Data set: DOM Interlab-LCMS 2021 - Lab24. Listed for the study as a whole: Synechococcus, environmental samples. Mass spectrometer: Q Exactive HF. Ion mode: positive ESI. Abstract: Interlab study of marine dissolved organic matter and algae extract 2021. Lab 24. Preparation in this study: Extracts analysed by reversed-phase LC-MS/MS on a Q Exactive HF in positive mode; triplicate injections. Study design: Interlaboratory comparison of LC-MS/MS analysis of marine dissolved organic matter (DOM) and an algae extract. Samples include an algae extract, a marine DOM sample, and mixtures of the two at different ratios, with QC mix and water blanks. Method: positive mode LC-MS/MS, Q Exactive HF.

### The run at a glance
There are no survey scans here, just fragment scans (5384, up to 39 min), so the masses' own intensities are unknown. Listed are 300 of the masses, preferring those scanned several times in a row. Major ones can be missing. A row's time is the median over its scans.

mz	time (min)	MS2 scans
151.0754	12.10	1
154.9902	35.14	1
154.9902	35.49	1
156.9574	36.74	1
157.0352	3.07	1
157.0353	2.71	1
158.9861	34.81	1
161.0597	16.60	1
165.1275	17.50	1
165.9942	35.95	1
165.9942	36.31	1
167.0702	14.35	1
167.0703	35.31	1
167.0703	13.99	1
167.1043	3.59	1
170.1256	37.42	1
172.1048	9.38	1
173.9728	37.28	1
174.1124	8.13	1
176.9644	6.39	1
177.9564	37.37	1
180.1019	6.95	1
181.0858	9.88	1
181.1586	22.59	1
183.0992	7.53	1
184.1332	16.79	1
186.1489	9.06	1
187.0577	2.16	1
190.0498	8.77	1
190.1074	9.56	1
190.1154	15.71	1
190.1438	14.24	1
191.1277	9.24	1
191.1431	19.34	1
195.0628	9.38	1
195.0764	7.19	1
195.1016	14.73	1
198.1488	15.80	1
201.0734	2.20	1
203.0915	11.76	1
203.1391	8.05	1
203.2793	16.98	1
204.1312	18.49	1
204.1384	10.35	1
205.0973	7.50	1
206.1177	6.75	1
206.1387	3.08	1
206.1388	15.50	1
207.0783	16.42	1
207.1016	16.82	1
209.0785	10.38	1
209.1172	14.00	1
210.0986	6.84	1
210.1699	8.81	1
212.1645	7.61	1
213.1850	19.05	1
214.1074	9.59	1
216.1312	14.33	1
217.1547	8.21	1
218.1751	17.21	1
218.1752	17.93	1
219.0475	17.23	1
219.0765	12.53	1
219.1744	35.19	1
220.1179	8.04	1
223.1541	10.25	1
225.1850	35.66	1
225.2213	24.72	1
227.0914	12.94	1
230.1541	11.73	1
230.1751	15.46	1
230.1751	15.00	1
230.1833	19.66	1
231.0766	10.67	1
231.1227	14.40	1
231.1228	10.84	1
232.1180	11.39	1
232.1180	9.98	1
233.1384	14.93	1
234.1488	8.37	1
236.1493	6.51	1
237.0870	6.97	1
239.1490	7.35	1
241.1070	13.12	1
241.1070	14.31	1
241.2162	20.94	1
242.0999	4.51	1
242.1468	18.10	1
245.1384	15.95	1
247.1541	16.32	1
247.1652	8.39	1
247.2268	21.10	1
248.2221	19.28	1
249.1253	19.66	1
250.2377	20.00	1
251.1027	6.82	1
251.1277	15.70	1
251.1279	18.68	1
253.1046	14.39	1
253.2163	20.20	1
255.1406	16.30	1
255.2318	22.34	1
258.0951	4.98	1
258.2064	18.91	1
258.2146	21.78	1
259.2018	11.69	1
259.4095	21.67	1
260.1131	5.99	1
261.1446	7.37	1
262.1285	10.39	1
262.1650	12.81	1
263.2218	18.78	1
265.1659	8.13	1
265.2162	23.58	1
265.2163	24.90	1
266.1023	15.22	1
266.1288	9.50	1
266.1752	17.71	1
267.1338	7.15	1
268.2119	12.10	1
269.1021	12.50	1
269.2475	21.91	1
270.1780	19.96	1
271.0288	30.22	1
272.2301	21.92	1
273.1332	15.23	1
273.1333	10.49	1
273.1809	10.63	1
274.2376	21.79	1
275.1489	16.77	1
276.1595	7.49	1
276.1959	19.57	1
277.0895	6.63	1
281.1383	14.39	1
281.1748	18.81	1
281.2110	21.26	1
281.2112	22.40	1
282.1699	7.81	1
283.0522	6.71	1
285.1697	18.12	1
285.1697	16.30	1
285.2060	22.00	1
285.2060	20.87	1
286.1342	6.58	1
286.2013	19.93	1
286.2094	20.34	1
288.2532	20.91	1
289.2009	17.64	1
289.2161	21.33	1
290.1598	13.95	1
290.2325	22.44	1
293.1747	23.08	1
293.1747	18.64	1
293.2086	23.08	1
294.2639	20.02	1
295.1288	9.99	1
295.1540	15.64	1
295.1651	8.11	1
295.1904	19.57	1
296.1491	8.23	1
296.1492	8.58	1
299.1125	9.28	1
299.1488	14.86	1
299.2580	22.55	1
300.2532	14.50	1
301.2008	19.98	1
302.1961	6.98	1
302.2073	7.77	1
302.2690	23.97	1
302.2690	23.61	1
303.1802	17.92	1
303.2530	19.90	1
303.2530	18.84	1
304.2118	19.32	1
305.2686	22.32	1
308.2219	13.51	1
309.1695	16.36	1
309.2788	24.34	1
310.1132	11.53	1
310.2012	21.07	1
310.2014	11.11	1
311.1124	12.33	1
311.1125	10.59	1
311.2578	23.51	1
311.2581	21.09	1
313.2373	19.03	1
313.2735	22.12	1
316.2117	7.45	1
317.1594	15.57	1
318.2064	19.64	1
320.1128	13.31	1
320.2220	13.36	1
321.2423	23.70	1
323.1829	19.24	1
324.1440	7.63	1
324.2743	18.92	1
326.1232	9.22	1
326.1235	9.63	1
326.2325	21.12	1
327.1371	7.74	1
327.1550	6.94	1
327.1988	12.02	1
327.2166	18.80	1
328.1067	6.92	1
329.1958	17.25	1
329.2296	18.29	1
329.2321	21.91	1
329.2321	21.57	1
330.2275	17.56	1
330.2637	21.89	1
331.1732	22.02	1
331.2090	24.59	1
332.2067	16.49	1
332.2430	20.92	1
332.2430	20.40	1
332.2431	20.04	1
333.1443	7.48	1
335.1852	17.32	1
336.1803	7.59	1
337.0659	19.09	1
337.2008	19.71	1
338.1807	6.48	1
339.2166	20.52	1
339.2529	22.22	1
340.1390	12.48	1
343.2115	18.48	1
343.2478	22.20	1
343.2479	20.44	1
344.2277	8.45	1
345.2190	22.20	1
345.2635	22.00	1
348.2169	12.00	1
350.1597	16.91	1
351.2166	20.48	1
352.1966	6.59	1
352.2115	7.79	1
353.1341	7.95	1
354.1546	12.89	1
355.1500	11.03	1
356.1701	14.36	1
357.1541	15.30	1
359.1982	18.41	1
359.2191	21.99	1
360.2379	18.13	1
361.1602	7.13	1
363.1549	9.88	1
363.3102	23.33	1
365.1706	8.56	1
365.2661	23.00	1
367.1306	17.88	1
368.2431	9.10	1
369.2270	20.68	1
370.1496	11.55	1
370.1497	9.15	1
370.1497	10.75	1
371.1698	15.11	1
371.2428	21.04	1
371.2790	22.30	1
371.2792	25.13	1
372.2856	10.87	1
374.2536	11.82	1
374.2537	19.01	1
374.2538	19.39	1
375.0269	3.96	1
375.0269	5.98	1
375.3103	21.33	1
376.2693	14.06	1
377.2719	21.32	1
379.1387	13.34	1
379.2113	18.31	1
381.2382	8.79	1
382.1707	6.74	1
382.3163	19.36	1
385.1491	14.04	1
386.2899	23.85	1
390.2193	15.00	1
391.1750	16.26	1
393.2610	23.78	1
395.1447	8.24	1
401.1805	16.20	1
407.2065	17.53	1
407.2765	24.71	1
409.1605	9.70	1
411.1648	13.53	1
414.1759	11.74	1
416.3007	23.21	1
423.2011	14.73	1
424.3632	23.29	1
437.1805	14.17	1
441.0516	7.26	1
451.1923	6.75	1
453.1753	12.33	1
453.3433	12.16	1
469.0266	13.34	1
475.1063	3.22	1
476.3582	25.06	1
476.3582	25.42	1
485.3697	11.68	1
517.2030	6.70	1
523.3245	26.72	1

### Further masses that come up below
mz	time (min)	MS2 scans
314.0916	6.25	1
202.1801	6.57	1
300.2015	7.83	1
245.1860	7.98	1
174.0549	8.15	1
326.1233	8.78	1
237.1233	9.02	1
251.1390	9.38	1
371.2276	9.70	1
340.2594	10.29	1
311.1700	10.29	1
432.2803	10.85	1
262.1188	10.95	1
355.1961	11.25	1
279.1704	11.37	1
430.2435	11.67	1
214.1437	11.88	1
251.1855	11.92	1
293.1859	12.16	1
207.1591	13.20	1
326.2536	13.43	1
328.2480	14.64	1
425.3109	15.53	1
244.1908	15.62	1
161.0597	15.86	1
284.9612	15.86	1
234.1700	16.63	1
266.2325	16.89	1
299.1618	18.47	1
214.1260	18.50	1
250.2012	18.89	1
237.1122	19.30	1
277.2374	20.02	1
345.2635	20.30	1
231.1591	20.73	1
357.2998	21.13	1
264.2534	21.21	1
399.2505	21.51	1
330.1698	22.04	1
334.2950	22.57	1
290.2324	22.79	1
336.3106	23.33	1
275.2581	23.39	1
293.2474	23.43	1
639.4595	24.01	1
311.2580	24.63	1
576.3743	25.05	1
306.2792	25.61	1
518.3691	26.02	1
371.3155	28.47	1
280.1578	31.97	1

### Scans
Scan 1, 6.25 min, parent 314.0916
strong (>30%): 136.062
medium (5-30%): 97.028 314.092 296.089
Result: Assigned product ions: 136.062 C5H6N5+, 97.028 C5H5O2+. Likely 5'-Deoxy-5'-(methylsulfinyl)adenosine, C[S+]([O-])CC1OC(n2cnc3c(N)ncnc32)C(O)C1O (C11H15N5O4S, [M+H]+). Class: 5'-deoxyribonucleosides.
Structure candidates for C11H15N5O4S [M+H]+, most likely first: 5'-Deoxy-5'-(methylsulfinyl)adenosine, C[S+]([O-])CC1OC(n2cnc3c(N)ncnc32)C(O)C1O, p=70%; something else, p=30%

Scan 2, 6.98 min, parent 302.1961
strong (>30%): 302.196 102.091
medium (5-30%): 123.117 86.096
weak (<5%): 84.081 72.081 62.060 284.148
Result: Peaks explained: 123.117 C9H15+, 102.091 C5H12NO+, 86.096 C5H12N+. Tentatively CC1(C)CC(OC(=O)CCC(=O)O)CC(C)(C)N1CCO (C15H27NO5, [M+H]+).
Structure candidates for C15H27NO5 [M+H]+, most likely first: CC1(C)CC(OC(=O)CCC(=O)O)CC(C)(C)N1CCO, p=61%; CC1(C)CC(O)CC(C)(C)N1CCOC(=O)CCC(=O)O, p=5%; CCON1C(C)(C)CC(OC(=O)CCC(=O)O)CC1(C)C, p=4%; CC(O)N1C(C)(C)CC(OC(=O)CCC(=O)O)CC1(C)C, p=3%; something else, p=27%

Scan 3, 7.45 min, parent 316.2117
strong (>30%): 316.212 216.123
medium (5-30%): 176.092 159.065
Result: Fragment formulas: 216.123 C10H18NO4+, 176.092 C7H14NO4+. Tentatively COC(=O)CCC(=O)OCCN1C(C)(C)CC(O)CC1(C)C (C16H29NO5, [M+H]+).
Structure candidates for C16H29NO5 [M+H]+, most likely first: COC(=O)CCC(=O)OCCN1C(C)(C)CC(O)CC1(C)C, p=66%; C=C(CC(=O)OC)OOCCN1C(C)(C)CC(O)CC1(C)C, p=6%; COC(=O)CCC(=O)OCCN1C(C)(C)CCC(O)C1(C)C, p=3%; something else, p=25%

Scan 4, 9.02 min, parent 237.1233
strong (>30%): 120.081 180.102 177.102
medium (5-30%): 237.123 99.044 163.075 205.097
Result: Mass differences fit C2H4O2 to 177.102. Assigned ions: 180.102 C10H14NO2+, 177.102 C10H13N2O+, 120.081 C8H10N+. Likely methyl (2S)-2-[(2-aminoacetyl)amino]-3-phenylpropanoate, COC(=O)C(Cc1ccccc1)NC(=O)CN or a close isomer (C12H16N2O3, [M+H]+). Class: Carboxylic acids and derivatives.

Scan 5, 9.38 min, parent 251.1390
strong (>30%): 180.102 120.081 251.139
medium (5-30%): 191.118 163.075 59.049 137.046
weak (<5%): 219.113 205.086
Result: Fragments: 191.118 C11H15N2O+, 180.102 C10H14NO2+, 163.075 C10H11O2+, 120.081 C8H10N+. [M+H]+ of C13H18N2O3; a weak lead is COC(=O)C(Cc1ccccc1)NC(=O)C(C)N or something close to it. Class: Carboxylic acids and derivatives.

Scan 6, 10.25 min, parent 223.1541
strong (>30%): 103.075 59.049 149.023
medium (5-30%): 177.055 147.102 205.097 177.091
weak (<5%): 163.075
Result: Assigned product ions: 147.102 C7H15O3+, 103.075 C5H11O2+, 59.049 C3H7O+. [M+H]+ of C10H22O5; a weak lead is Tetraglyme, COCCOCCOCCOCCOC or something close to it.

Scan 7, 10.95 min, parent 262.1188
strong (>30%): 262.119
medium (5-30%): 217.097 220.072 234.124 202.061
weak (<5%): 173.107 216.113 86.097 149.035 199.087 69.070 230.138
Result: Fragments: 234.124 C12H16N3O2+, 220.072 C10H10N3O3+, 217.097 C12H13N2O2+, 216.113 C12H14N3O+, 202.061 C10H8N3O2+, 173.107 C11H13N2+. Level 2: Imazapyr | C13H15N3O3 | [M+H]+ | CC(C)C1(C)N=C(c2ncccc2C(=O)O)NC1=O

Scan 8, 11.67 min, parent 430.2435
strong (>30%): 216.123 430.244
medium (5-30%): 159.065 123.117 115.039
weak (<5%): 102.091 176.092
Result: Peaks explained: 216.123 C10H18NO4+, 159.065 C7H11O4+, 123.117 C9H15+. Likely COC(=O)CCC(=O)OCCN1C(C)(C)CC(OC(=O)CCC(=O)OC)CC1(C)C (C21H35NO8, [M+H]+). Class: Carboxylic acids and derivatives.
Structure candidates for C21H35NO8 [M+H]+, most likely first: COC(=O)CCC(=O)OCCN1C(C)(C)CC(OC(=O)CCC(=O)OC)CC1(C)C, p=78%; something else, p=22%

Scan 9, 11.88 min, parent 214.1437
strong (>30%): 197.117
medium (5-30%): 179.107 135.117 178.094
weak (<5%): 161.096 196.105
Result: Mass differences fit NH3 to 197.117, H2O + NH3 to 179.107. Assigned ions: 197.117 C11H17O3+, 179.107 C11H15O2+. Likely Loliolide, CC1(C)CC(O)CC2(C)OC(=O)C=C12 (C11H16O3, [M+NH4]+).
Structure candidates for C11H16O3 [M+NH4]+, most likely first: Loliolide, CC1(C)CC(O)CC2(C)OC(=O)C=C12, p=76%; 8-hydroxy-5,5-dimethyl-4-oxatricyclo[5.2.1.02,6]decan-3-one, CC1(C)OC(=O)C2C3CC(O)C(C3)C21, p=7%; something else, p=17%

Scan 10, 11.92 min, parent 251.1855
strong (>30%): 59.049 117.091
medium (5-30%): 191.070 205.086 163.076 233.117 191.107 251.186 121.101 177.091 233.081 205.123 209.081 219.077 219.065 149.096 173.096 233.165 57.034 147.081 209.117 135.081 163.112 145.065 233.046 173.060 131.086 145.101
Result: Assigned product ions: 117.091 C6H13O2+, 59.049 C3H7O+. Tentatively Tetrapropylene glycol, CC(O)COC(C)COC(C)COC(C)CO (C12H26O5, [M+H]+). Class: Organooxygen compounds.
Structure candidates for C12H26O5 [M+H]+, most likely first: Tetrapropylene glycol, CC(O)COC(C)COC(C)COC(C)CO, p=69%; something else, p=31%

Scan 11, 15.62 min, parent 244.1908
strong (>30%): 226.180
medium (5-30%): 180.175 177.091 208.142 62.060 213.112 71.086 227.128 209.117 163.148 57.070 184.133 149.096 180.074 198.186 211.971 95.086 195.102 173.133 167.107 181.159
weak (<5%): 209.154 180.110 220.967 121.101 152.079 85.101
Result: Mass differences fit H2O to 226.180, CH2O2 + H2O to 180.175. Fragment formulas: 226.180 C13H24NO2+, 180.175 C12H22N+, 62.060 C2H8NO+. [M+H]+ of C13H25NO3; a weak lead is N-Undecanoylglycine, CCCCCCCCCCC(=O)NCC(=O)O or something close to it.
Structure candidates for C13H25NO3 [M+H]+, most likely first: N-Undecanoylglycine, CCCCCCCCCCC(=O)NCC(=O)O, p=43%; something else, p=57%

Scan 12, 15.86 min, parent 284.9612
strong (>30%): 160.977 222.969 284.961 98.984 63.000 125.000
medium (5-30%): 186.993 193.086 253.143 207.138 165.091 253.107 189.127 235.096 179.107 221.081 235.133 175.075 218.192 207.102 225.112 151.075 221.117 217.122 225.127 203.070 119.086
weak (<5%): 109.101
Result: Likely Tris(2-chloroethyl) phosphate, O=P(OCCCl)(OCCCl)OCCCl (C6H12Cl3O4P, [M+H]+). Class: Organic phosphoric acids and derivatives.
Structure candidates for C6H12Cl3O4P [M+H]+, most likely first: Tris(2-chloroethyl) phosphate, O=P(OCCCl)(OCCCl)OCCCl, p=72%; something else, p=28%

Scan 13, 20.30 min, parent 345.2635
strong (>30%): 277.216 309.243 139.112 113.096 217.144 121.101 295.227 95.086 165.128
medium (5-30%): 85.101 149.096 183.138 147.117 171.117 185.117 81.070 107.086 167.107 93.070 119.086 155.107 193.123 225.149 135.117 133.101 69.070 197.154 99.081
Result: Mass differences fit 2 H2O to 309.243. Fragment formulas: 309.243 C19H33O3+, 277.216 C18H29O2+, 139.112 C9H15O+. A weak lead: FA 18:1;O3 methyl ester, C19H36O5, [M+H]+.

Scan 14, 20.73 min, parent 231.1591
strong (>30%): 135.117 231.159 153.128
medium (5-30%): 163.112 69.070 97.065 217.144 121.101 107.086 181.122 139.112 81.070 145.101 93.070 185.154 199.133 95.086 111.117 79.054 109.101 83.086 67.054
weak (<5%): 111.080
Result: Assigned ions: 153.128 C10H17O+, 135.117 C10H15+. [M+H]+ of C12H22O4; a weak lead is 11-methoxy-11-oxoundecanoic acid, COC(=O)CCCCCCCCCC(=O)O or something close to it.
Structure candidates for C12H22O4 [M+H]+, most likely first: 11-methoxy-11-oxoundecanoic acid, COC(=O)CCCCCCCCCC(=O)O, p=18%; Dodecanedioic acid, O=C(O)CCCCCCCCCCC(=O)O, p=13%; something else, p=69%

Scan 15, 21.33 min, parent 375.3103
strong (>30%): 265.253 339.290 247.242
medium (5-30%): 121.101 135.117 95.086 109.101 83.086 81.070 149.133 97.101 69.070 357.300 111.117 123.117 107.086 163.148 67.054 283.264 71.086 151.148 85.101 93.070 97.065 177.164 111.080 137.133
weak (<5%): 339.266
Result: Mass differences fit H2O to 357.300, 2 H2O to 339.290. Assigned product ions: 339.290 C21H39O3+, 265.253 C18H33O+, 247.242 C18H31+. Likely the lipid MG 18:0;O (C21H42O5, [M+H]+).

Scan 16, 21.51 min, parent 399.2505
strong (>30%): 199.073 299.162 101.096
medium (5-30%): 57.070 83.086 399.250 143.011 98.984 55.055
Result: Assigned product ions: 299.162 C12H28O6P+, 199.073 C6H16O5P+, 101.096 C6H13O+, 57.070 C4H9+. [M+H]+ of C18H39O7P: Tri(butoxyethyl)phosphate, CCCCOCCOP(=O)(OCCOCCCC)OCCOCCCC. Class: Organic phosphoric acids and derivatives.
Structure candidates for C18H39O7P [M+H]+, most likely first: Tri(butoxyethyl)phosphate, CCCCOCCOP(=O)(OCCOCCCC)OCCOCCCC, p=97%; something else, p=3%

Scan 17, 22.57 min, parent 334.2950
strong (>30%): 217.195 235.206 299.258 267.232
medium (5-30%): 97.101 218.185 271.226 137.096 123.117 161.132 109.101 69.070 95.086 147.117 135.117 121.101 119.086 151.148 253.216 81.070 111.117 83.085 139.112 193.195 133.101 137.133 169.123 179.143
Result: Mass differences fit H2O + NH3 to 299.258. Assigned product ions: 299.258 C18H35O3+, 271.226 C16H31O3+, 267.232 C17H31O2+, 235.206 C16H27O+, 217.195 C16H25+, 97.101 C7H13+. [M+NH4]+ of C18H36O4; a weak lead is methyl 10-hydroxy-9-methoxyhexadecanoate, CCCCCCC(O)C(CCCCCCCC(=O)OC)OC or something close to it. Class: Fatty Acyls.
Structure candidates for C18H36O4 [M+NH4]+, most likely first: methyl 10-hydroxy-9-methoxyhexadecanoate, CCCCCCC(O)C(CCCCCCCC(=O)OC)OC, p=27%; something else, p=73%

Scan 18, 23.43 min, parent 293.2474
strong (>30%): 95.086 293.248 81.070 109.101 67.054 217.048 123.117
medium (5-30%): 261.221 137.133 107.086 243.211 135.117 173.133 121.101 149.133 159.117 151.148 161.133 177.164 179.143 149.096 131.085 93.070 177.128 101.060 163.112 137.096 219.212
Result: Mass differences fit CH4O to 261.221. Assigned ions: 109.101 C8H13+, 95.086 C7H11+, 81.070 C6H9+, 67.054 C5H7+. A weak lead: FA 18:3 methyl ester, C19H32O2, [M+H]+.

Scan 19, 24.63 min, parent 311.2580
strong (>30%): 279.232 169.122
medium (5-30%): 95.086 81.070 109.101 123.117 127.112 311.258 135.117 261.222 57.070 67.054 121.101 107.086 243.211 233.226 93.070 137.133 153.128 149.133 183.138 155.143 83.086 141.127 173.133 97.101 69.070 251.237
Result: Mass differences fit CH4O to 279.232. Peaks explained: 279.232 C18H31O2+, 169.122 C10H17O2+, 123.117 C9H15+, 109.101 C8H13+, 95.086 C7H11+, 81.070 C6H9+. Likely the lipid FA 18:2;O methyl ester (C19H34O3, [M+H]+).

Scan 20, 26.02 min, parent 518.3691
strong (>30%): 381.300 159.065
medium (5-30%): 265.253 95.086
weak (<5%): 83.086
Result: Fragment formulas: 381.300 C23H41O4+, 159.065 C7H11O4+. [M+NH4]+ of C27H48O8; a weak lead is 2,3-diacetyloxypropyl 9-acetyloxyoctadecanoate, CCCCCCCCCC(CCCCCCCC(=O)OCC(COC(C)=O)OC(C)=O)OC(C)=O or something close to it.

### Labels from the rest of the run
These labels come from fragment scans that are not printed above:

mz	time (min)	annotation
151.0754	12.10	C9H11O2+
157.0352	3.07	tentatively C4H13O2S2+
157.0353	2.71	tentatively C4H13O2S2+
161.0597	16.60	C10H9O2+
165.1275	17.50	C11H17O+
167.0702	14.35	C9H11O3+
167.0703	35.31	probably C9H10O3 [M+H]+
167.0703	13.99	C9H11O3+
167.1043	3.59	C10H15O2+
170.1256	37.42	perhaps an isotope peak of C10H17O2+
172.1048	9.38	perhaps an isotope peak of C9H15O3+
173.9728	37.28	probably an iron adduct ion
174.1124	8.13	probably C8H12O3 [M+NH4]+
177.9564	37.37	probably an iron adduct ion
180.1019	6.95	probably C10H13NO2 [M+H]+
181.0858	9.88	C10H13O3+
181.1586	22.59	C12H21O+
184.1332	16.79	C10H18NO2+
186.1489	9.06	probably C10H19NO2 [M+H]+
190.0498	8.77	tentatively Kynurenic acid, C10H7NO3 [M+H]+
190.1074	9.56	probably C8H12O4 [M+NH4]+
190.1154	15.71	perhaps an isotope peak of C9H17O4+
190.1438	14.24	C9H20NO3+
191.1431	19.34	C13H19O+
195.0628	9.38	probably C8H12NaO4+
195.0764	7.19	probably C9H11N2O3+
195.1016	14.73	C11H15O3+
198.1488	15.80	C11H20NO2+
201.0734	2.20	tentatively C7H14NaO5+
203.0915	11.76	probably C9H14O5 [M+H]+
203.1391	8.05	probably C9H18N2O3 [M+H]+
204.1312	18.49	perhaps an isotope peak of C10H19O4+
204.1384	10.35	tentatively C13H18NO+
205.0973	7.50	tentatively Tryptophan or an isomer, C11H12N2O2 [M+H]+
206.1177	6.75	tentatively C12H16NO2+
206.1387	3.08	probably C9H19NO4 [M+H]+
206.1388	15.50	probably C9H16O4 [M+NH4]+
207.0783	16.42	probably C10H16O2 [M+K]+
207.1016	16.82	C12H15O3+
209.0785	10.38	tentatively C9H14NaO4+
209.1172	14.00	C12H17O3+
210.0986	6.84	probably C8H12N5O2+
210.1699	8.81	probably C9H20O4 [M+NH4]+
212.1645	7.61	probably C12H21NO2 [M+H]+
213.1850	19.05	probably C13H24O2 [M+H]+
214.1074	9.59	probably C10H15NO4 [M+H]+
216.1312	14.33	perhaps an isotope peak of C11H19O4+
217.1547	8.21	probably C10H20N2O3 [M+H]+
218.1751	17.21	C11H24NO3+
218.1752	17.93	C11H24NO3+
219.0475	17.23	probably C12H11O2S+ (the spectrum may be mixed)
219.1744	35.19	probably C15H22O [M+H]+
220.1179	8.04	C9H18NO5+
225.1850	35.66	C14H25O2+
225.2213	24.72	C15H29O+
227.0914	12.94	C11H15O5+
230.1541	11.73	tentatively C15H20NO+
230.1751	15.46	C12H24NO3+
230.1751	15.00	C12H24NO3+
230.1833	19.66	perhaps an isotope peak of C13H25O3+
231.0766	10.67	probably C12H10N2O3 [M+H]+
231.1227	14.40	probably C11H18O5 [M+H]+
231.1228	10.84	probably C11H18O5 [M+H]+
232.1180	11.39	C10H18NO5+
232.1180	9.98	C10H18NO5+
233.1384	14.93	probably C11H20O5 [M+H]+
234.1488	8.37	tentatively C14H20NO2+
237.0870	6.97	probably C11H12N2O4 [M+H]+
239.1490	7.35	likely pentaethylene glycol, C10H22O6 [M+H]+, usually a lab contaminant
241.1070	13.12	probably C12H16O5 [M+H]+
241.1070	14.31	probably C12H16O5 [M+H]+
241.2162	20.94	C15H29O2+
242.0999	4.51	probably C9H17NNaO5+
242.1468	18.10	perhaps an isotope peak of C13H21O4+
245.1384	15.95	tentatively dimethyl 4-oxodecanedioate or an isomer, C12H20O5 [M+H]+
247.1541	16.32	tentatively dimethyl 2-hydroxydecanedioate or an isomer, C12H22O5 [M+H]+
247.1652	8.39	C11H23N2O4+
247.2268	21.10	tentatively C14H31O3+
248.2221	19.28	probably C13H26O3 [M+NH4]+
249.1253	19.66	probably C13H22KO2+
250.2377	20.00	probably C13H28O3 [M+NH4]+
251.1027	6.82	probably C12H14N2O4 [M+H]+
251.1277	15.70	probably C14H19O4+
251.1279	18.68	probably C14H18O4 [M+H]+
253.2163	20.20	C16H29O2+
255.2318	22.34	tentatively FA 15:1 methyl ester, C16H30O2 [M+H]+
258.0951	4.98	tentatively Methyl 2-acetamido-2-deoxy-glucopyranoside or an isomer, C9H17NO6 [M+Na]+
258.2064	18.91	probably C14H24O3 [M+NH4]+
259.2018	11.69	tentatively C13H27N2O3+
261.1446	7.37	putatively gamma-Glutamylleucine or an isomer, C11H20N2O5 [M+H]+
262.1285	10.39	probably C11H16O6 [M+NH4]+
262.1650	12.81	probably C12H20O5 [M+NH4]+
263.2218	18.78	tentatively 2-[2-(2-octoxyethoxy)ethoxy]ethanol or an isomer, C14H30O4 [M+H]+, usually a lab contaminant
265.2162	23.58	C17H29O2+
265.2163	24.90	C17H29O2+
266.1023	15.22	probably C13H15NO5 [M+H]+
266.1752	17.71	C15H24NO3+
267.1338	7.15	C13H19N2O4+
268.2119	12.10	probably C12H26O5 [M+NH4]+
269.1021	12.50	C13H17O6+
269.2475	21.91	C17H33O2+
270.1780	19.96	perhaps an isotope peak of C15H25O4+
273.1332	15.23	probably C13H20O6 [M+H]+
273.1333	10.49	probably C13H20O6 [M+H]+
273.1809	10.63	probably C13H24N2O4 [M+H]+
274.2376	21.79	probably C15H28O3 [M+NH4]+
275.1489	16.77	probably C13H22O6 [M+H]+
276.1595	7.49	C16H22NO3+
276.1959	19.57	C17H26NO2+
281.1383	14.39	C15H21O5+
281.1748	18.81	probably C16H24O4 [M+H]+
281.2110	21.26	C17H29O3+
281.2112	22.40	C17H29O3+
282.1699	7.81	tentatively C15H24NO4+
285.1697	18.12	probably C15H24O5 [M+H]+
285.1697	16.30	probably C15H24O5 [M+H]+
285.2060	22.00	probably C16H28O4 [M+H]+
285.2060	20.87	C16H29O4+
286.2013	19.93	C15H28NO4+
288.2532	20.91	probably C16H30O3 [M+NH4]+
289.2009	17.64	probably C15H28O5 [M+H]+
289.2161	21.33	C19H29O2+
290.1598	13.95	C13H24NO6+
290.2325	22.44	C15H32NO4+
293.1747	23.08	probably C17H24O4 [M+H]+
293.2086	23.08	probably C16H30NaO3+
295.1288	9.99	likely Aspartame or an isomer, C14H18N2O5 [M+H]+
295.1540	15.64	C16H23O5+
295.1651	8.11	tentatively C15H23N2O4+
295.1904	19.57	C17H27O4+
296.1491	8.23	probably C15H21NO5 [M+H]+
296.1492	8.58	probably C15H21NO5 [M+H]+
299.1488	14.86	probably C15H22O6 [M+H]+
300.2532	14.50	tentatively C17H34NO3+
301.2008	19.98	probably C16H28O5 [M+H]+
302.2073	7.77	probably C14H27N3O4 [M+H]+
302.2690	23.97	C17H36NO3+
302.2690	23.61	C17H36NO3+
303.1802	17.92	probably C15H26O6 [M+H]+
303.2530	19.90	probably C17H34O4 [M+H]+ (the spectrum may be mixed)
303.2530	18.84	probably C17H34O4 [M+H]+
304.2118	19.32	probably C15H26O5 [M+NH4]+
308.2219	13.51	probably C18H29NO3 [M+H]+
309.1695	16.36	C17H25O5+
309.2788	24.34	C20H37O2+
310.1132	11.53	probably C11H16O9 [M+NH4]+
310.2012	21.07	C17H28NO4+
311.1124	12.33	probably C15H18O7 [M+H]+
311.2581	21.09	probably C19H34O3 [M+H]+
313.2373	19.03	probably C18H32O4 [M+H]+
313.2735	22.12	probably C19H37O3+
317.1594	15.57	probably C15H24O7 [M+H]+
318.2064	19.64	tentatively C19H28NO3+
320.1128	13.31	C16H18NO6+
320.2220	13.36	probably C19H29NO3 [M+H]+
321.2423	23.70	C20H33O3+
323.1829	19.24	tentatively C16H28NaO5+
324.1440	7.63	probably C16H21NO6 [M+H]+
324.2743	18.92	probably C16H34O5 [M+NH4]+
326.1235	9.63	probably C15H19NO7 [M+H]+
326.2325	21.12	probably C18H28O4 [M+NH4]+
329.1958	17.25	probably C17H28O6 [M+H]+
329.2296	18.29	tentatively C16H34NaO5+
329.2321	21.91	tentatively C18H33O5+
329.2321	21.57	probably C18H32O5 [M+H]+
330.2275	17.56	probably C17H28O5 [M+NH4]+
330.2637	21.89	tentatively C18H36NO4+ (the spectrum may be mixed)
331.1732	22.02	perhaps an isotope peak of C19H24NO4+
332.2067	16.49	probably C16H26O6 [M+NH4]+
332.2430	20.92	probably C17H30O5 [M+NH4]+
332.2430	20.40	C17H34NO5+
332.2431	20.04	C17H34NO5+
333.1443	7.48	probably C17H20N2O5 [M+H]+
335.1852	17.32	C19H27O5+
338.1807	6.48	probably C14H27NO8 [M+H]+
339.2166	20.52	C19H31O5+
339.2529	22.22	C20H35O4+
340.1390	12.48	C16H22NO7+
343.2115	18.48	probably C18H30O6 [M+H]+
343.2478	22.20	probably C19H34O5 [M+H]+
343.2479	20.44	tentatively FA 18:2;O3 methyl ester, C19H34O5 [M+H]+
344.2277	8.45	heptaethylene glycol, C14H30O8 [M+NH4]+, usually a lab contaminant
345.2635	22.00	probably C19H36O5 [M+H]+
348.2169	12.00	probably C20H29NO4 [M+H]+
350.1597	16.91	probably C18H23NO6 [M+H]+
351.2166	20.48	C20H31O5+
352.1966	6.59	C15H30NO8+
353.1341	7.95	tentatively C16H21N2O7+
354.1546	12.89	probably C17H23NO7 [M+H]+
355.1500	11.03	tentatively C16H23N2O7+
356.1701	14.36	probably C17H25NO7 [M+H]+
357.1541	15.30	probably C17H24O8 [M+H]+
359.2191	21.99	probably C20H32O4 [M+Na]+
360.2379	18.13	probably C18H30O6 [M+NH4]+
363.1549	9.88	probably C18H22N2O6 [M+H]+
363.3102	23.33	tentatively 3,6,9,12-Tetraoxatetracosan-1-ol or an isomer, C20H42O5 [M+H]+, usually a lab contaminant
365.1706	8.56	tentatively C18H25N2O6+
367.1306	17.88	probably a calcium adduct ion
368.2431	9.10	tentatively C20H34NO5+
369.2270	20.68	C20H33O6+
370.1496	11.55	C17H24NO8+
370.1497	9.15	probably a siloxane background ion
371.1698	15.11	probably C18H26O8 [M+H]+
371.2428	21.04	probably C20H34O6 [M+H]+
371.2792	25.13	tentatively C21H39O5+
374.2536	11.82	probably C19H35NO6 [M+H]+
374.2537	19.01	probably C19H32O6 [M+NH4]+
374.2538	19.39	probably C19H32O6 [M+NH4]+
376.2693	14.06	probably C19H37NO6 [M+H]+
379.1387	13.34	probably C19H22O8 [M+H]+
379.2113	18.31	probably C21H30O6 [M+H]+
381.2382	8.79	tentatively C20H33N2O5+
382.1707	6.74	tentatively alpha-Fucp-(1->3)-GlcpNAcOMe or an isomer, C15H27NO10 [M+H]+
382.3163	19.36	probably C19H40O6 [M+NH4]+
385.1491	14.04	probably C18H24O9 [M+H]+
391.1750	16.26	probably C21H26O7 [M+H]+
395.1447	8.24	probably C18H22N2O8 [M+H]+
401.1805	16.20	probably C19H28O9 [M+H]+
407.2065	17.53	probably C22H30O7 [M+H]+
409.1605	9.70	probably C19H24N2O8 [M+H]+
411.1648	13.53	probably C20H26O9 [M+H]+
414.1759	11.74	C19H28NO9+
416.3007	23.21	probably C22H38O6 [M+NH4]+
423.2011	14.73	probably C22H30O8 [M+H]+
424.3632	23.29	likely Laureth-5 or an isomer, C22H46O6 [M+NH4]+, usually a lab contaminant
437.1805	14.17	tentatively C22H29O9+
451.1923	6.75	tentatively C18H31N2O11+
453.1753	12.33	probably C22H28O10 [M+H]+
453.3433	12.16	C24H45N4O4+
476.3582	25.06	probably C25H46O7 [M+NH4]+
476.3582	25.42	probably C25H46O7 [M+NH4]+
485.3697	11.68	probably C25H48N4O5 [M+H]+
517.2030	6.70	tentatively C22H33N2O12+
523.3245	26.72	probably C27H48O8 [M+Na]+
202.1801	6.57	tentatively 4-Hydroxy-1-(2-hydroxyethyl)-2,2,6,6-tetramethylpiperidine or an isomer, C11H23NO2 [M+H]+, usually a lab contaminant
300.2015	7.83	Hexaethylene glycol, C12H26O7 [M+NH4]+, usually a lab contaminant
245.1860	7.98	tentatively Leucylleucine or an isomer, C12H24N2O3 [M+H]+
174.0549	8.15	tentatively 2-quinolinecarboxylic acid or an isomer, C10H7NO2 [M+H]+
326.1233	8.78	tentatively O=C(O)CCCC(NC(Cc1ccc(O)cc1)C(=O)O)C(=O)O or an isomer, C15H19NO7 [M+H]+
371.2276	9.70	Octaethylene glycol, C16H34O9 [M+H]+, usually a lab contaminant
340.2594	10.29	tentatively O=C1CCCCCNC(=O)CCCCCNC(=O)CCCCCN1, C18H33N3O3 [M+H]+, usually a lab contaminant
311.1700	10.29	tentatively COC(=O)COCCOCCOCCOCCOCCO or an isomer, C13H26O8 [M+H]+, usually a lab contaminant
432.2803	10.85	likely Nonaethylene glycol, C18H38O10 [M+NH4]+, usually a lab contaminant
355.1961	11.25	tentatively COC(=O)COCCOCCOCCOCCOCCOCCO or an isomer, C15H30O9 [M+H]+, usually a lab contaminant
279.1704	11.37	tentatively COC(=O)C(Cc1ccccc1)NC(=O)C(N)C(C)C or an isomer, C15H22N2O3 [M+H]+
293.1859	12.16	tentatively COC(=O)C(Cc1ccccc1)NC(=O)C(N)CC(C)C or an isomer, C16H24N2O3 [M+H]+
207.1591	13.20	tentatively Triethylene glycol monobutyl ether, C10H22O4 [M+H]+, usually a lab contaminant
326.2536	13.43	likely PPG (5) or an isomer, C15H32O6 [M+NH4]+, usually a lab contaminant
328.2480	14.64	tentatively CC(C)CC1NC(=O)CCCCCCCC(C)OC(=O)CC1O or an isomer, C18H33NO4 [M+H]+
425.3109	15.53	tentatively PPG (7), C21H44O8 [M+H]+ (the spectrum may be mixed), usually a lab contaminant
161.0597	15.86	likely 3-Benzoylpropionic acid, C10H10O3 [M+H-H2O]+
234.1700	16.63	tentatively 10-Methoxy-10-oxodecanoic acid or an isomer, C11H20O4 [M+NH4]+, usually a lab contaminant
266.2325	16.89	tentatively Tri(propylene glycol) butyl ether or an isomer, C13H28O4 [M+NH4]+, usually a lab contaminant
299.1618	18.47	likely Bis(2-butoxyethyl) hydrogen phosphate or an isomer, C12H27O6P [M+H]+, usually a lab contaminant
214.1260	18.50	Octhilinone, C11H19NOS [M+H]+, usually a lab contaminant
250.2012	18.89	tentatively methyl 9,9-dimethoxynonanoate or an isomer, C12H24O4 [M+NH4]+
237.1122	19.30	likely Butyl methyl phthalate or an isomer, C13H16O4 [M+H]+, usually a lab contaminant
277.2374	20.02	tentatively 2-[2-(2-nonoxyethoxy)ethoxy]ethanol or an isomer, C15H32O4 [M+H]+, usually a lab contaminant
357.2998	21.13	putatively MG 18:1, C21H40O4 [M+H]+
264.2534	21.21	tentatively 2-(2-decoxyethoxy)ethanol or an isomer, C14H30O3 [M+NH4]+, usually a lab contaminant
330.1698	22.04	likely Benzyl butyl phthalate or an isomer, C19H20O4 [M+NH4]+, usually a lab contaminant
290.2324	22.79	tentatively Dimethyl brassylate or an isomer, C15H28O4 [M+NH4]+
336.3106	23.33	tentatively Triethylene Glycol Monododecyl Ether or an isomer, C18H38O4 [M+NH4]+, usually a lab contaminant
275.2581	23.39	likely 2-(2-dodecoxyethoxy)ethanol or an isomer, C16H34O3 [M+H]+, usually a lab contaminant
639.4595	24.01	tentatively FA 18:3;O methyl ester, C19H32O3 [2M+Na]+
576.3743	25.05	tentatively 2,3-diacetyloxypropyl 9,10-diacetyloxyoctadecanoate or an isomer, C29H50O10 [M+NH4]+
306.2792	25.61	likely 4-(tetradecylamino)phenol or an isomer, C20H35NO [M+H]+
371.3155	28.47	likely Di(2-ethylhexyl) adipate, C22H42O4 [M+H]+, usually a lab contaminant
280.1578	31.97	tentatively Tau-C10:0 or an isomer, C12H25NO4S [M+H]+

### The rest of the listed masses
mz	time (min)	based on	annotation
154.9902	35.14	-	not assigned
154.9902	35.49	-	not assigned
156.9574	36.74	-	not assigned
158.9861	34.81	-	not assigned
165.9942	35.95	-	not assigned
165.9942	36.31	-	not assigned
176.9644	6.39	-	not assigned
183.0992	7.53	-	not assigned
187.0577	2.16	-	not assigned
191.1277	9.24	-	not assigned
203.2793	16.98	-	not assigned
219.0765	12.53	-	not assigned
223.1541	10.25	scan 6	tentatively Tetraglyme or an isomer, C10H22O5 [M+H]+, usually a lab contaminant
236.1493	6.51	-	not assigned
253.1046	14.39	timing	probably [M+Na]+ of the molecule that gives 231.1227 (C11H18O5)
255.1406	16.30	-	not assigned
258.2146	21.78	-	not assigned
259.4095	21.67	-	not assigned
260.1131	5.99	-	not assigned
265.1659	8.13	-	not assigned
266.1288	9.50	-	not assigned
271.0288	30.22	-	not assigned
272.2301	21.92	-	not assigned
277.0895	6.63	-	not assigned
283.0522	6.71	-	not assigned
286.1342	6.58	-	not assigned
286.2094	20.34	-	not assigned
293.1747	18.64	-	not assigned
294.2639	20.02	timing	probably [M+NH4]+ of the molecule that gives 277.2374 (tentatively 2-[2-(2-nonoxyethoxy)ethoxy]ethanol or an isomer), usually a lab contaminant
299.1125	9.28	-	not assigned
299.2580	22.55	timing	probably [M+H-H2O]+ of the molecule that gives 334.2950 (tentatively methyl 10-hydroxy-9-methoxyhexadecanoate or an isomer)
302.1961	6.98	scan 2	tentatively CC1(C)CC(OC(=O)CCC(=O)O)CC(C)(C)N1CCO, C15H27NO5 [M+H]+, usually a lab contaminant
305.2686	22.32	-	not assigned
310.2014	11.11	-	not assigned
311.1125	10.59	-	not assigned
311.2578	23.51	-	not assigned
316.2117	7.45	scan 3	tentatively COC(=O)CCC(=O)OCCN1C(C)(C)CC(O)CC1(C)C, C16H29NO5 [M+H]+, usually a lab contaminant
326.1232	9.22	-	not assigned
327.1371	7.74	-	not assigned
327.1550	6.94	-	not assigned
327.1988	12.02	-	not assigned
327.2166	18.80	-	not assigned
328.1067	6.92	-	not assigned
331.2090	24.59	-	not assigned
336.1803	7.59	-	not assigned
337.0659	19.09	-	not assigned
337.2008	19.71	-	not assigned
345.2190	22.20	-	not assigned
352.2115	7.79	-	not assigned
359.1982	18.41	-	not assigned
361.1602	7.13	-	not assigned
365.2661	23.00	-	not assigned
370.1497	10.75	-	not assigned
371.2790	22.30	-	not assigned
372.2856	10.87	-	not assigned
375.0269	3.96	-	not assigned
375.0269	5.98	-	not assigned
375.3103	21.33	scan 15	likely MG 18:0;O, C21H42O5 [M+H]+
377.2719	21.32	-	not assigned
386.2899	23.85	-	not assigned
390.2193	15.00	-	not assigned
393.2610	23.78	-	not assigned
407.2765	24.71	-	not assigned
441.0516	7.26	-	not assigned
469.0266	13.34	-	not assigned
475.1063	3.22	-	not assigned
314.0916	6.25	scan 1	likely 5'-Deoxy-5'-(methylsulfinyl)adenosine, C11H15N5O4S [M+H]+
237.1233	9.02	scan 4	likely methyl (2S)-2-[(2-aminoacetyl)amino]-3-phenylpropanoate or an isomer, C12H16N2O3 [M+H]+
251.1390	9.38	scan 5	tentatively COC(=O)C(Cc1ccccc1)NC(=O)C(C)N or an isomer, C13H18N2O3 [M+H]+
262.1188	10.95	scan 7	putatively Imazapyr, C13H15N3O3 [M+H]+
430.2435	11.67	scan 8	likely COC(=O)CCC(=O)OCCN1C(C)(C)CC(OC(=O)CCC(=O)OC)CC1(C)C, C21H35NO8 [M+H]+, usually a lab contaminant
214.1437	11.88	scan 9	likely Loliolide, C11H16O3 [M+NH4]+
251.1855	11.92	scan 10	tentatively Tetrapropylene glycol, C12H26O5 [M+H]+, usually a lab contaminant
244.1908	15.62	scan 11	tentatively N-Undecanoylglycine or an isomer, C13H25NO3 [M+H]+
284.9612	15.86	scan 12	likely Tris(2-chloroethyl) phosphate, C6H12Cl3O4P [M+H]+, usually a lab contaminant
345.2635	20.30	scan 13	tentatively FA 18:1;O3 methyl ester, C19H36O5 [M+H]+
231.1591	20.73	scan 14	tentatively 11-methoxy-11-oxoundecanoic acid or an isomer, C12H22O4 [M+H]+
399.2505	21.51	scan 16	Tri(butoxyethyl)phosphate, C18H39O7P [M+H]+, usually a lab contaminant
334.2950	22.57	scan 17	tentatively methyl 10-hydroxy-9-methoxyhexadecanoate or an isomer, C18H36O4 [M+NH4]+
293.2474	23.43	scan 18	tentatively FA 18:3 methyl ester, C19H32O2 [M+H]+
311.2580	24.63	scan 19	likely FA 18:2;O methyl ester, C19H34O3 [M+H]+
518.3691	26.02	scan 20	tentatively 2,3-diacetyloxypropyl 9-acetyloxyoctadecanoate or an isomer, C27H48O8 [M+NH4]+

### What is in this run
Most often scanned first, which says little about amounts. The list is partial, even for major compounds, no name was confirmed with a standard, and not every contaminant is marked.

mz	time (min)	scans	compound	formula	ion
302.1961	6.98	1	tentatively CC1(C)CC(OC(=O)CCC(=O)O)CC(C)(C)N1CCO, usually a lab contaminant	C15H27NO5	[M+H]+
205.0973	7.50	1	tentatively Tryptophan or an isomer	C11H12N2O2	[M+H]+
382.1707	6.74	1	tentatively alpha-Fucp-(1->3)-GlcpNAcOMe or an isomer	C15H27NO10	[M+H]+
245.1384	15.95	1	tentatively dimethyl 4-oxodecanedioate or an isomer	C12H20O5	[M+H]+
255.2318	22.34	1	tentatively FA 15:1 methyl ester	C16H30O2	[M+H]+
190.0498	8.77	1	tentatively Kynurenic acid	C10H7NO3	[M+H]+
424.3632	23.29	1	likely Laureth-5 or an isomer, usually a lab contaminant	C22H46O6	[M+NH4]+
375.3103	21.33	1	likely MG 18:0;O	C21H42O5	[M+H]+
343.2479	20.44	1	tentatively FA 18:2;O3 methyl ester	C19H34O5	[M+H]+
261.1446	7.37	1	putatively gamma-Glutamylleucine or an isomer	C11H20N2O5	[M+H]+
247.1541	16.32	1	tentatively dimethyl 2-hydroxydecanedioate or an isomer	C12H22O5	[M+H]+
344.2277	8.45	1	heptaethylene glycol, usually a lab contaminant	C14H30O8	[M+NH4]+
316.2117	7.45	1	tentatively COC(=O)CCC(=O)OCCN1C(C)(C)CC(O)CC1(C)C, usually a lab contaminant	C16H29NO5	[M+H]+
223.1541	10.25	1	tentatively Tetraglyme or an isomer, usually a lab contaminant	C10H22O5	[M+H]+
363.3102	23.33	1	tentatively 3,6,9,12-Tetraoxatetracosan-1-ol or an isomer, usually a lab contaminant	C20H42O5	[M+H]+
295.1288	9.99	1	likely Aspartame or an isomer	C14H18N2O5	[M+H]+
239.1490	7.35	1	likely pentaethylene glycol, usually a lab contaminant	C10H22O6	[M+H]+
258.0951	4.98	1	tentatively Methyl 2-acetamido-2-deoxy-glucopyranoside or an isomer	C9H17NO6	[M+Na]+
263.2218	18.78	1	tentatively 2-[2-(2-octoxyethoxy)ethoxy]ethanol or an isomer, usually a lab contaminant	C14H30O4	[M+H]+
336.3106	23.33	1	tentatively Triethylene Glycol Monododecyl Ether or an isomer, usually a lab contaminant	C18H38O4	[M+NH4]+
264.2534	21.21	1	tentatively 2-(2-decoxyethoxy)ethanol or an isomer, usually a lab contaminant	C14H30O3	[M+NH4]+
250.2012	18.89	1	tentatively methyl 9,9-dimethoxynonanoate or an isomer	C12H24O4	[M+NH4]+
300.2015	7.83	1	Hexaethylene glycol, usually a lab contaminant	C12H26O7	[M+NH4]+
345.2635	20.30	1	tentatively FA 18:1;O3 methyl ester	C19H36O5	[M+H]+
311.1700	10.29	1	tentatively COC(=O)COCCOCCOCCOCCOCCO or an isomer, usually a lab contaminant	C13H26O8	[M+H]+
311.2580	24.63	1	likely FA 18:2;O methyl ester	C19H34O3	[M+H]+
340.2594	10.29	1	tentatively O=C1CCCCCNC(=O)CCCCCNC(=O)CCCCCN1, usually a lab contaminant	C18H33N3O3	[M+H]+
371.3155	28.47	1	likely Di(2-ethylhexyl) adipate, usually a lab contaminant	C22H42O4	[M+H]+
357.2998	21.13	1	putatively MG 18:1	C21H40O4	[M+H]+
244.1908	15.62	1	tentatively N-Undecanoylglycine or an isomer	C13H25NO3	[M+H]+
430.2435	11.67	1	likely COC(=O)CCC(=O)OCCN1C(C)(C)CC(OC(=O)CCC(=O)OC)CC1(C)C, usually a lab contaminant	C21H35NO8	[M+H]+
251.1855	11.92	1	tentatively Tetrapropylene glycol, usually a lab contaminant	C12H26O5	[M+H]+
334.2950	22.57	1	tentatively methyl 10-hydroxy-9-methoxyhexadecanoate or an isomer	C18H36O4	[M+NH4]+
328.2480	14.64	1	tentatively CC(C)CC1NC(=O)CCCCCCCC(C)OC(=O)CC1O or an isomer	C18H33NO4	[M+H]+
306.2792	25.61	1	likely 4-(tetradecylamino)phenol or an isomer	C20H35NO	[M+H]+
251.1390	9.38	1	tentatively COC(=O)C(Cc1ccccc1)NC(=O)C(C)N or an isomer	C13H18N2O3	[M+H]+
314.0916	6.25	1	likely 5'-Deoxy-5'-(methylsulfinyl)adenosine	C11H15N5O4S	[M+H]+
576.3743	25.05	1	tentatively 2,3-diacetyloxypropyl 9,10-diacetyloxyoctadecanoate or an isomer	C29H50O10	[M+NH4]+
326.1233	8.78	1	tentatively O=C(O)CCCC(NC(Cc1ccc(O)cc1)C(=O)O)C(=O)O or an isomer	C15H19NO7	[M+H]+
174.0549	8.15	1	tentatively 2-quinolinecarboxylic acid or an isomer	C10H7NO2	[M+H]+
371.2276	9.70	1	Octaethylene glycol, usually a lab contaminant	C16H34O9	[M+H]+
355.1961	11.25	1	tentatively COC(=O)COCCOCCOCCOCCOCCOCCO or an isomer, usually a lab contaminant	C15H30O9	[M+H]+
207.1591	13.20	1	tentatively Triethylene glycol monobutyl ether, usually a lab contaminant	C10H22O4	[M+H]+
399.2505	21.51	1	Tri(butoxyethyl)phosphate, usually a lab contaminant	C18H39O7P	[M+H]+
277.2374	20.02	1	tentatively 2-[2-(2-nonoxyethoxy)ethoxy]ethanol or an isomer, usually a lab contaminant	C15H32O4	[M+H]+
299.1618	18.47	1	likely Bis(2-butoxyethyl) hydrogen phosphate or an isomer, usually a lab contaminant	C12H27O6P	[M+H]+
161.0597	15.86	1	likely 3-Benzoylpropionic acid	C10H10O3	[M+H-H2O]+
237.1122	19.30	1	likely Butyl methyl phthalate or an isomer, usually a lab contaminant	C13H16O4	[M+H]+
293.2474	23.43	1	tentatively FA 18:3 methyl ester	C19H32O2	[M+H]+
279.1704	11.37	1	tentatively COC(=O)C(Cc1ccccc1)NC(=O)C(N)C(C)C or an isomer	C15H22N2O3	[M+H]+
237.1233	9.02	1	likely methyl (2S)-2-[(2-aminoacetyl)amino]-3-phenylpropanoate or an isomer	C12H16N2O3	[M+H]+
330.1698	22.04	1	likely Benzyl butyl phthalate or an isomer, usually a lab contaminant	C19H20O4	[M+NH4]+
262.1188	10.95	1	putatively Imazapyr	C13H15N3O3	[M+H]+
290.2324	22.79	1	tentatively Dimethyl brassylate or an isomer	C15H28O4	[M+NH4]+
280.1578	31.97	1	tentatively Tau-C10:0 or an isomer	C12H25NO4S	[M+H]+
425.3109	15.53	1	tentatively PPG (7) (the spectrum may be mixed), usually a lab contaminant	C21H44O8	[M+H]+
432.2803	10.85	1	likely Nonaethylene glycol, usually a lab contaminant	C18H38O10	[M+NH4]+
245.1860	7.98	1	tentatively Leucylleucine or an isomer	C12H24N2O3	[M+H]+
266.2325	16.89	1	tentatively Tri(propylene glycol) butyl ether or an isomer, usually a lab contaminant	C13H28O4	[M+NH4]+
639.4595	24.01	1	tentatively FA 18:3;O methyl ester	C19H32O3	[2M+Na]+
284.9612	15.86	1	likely Tris(2-chloroethyl) phosphate, usually a lab contaminant	C6H12Cl3O4P	[M+H]+
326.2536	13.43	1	likely PPG (5) or an isomer, usually a lab contaminant	C15H32O6	[M+NH4]+
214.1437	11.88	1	likely Loliolide	C11H16O3	[M+NH4]+
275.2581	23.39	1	likely 2-(2-dodecoxyethoxy)ethanol or an isomer, usually a lab contaminant	C16H34O3	[M+H]+
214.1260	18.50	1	Octhilinone, usually a lab contaminant	C11H19NOS	[M+H]+
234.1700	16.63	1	tentatively 10-Methoxy-10-oxodecanoic acid or an isomer, usually a lab contaminant	C11H20O4	[M+NH4]+
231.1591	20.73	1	tentatively 11-methoxy-11-oxoundecanoic acid or an isomer	C12H22O4	[M+H]+
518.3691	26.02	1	tentatively 2,3-diacetyloxypropyl 9-acetyloxyoctadecanoate or an isomer	C27H48O8	[M+NH4]+
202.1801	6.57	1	tentatively 4-Hydroxy-1-(2-hydroxyethyl)-2,2,6,6-tetramethylpiperidine or an isomer, usually a lab contaminant	C11H23NO2	[M+H]+
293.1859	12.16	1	tentatively COC(=O)C(Cc1ccccc1)NC(=O)C(N)CC(C)C or an isomer	C16H24N2O3	[M+H]+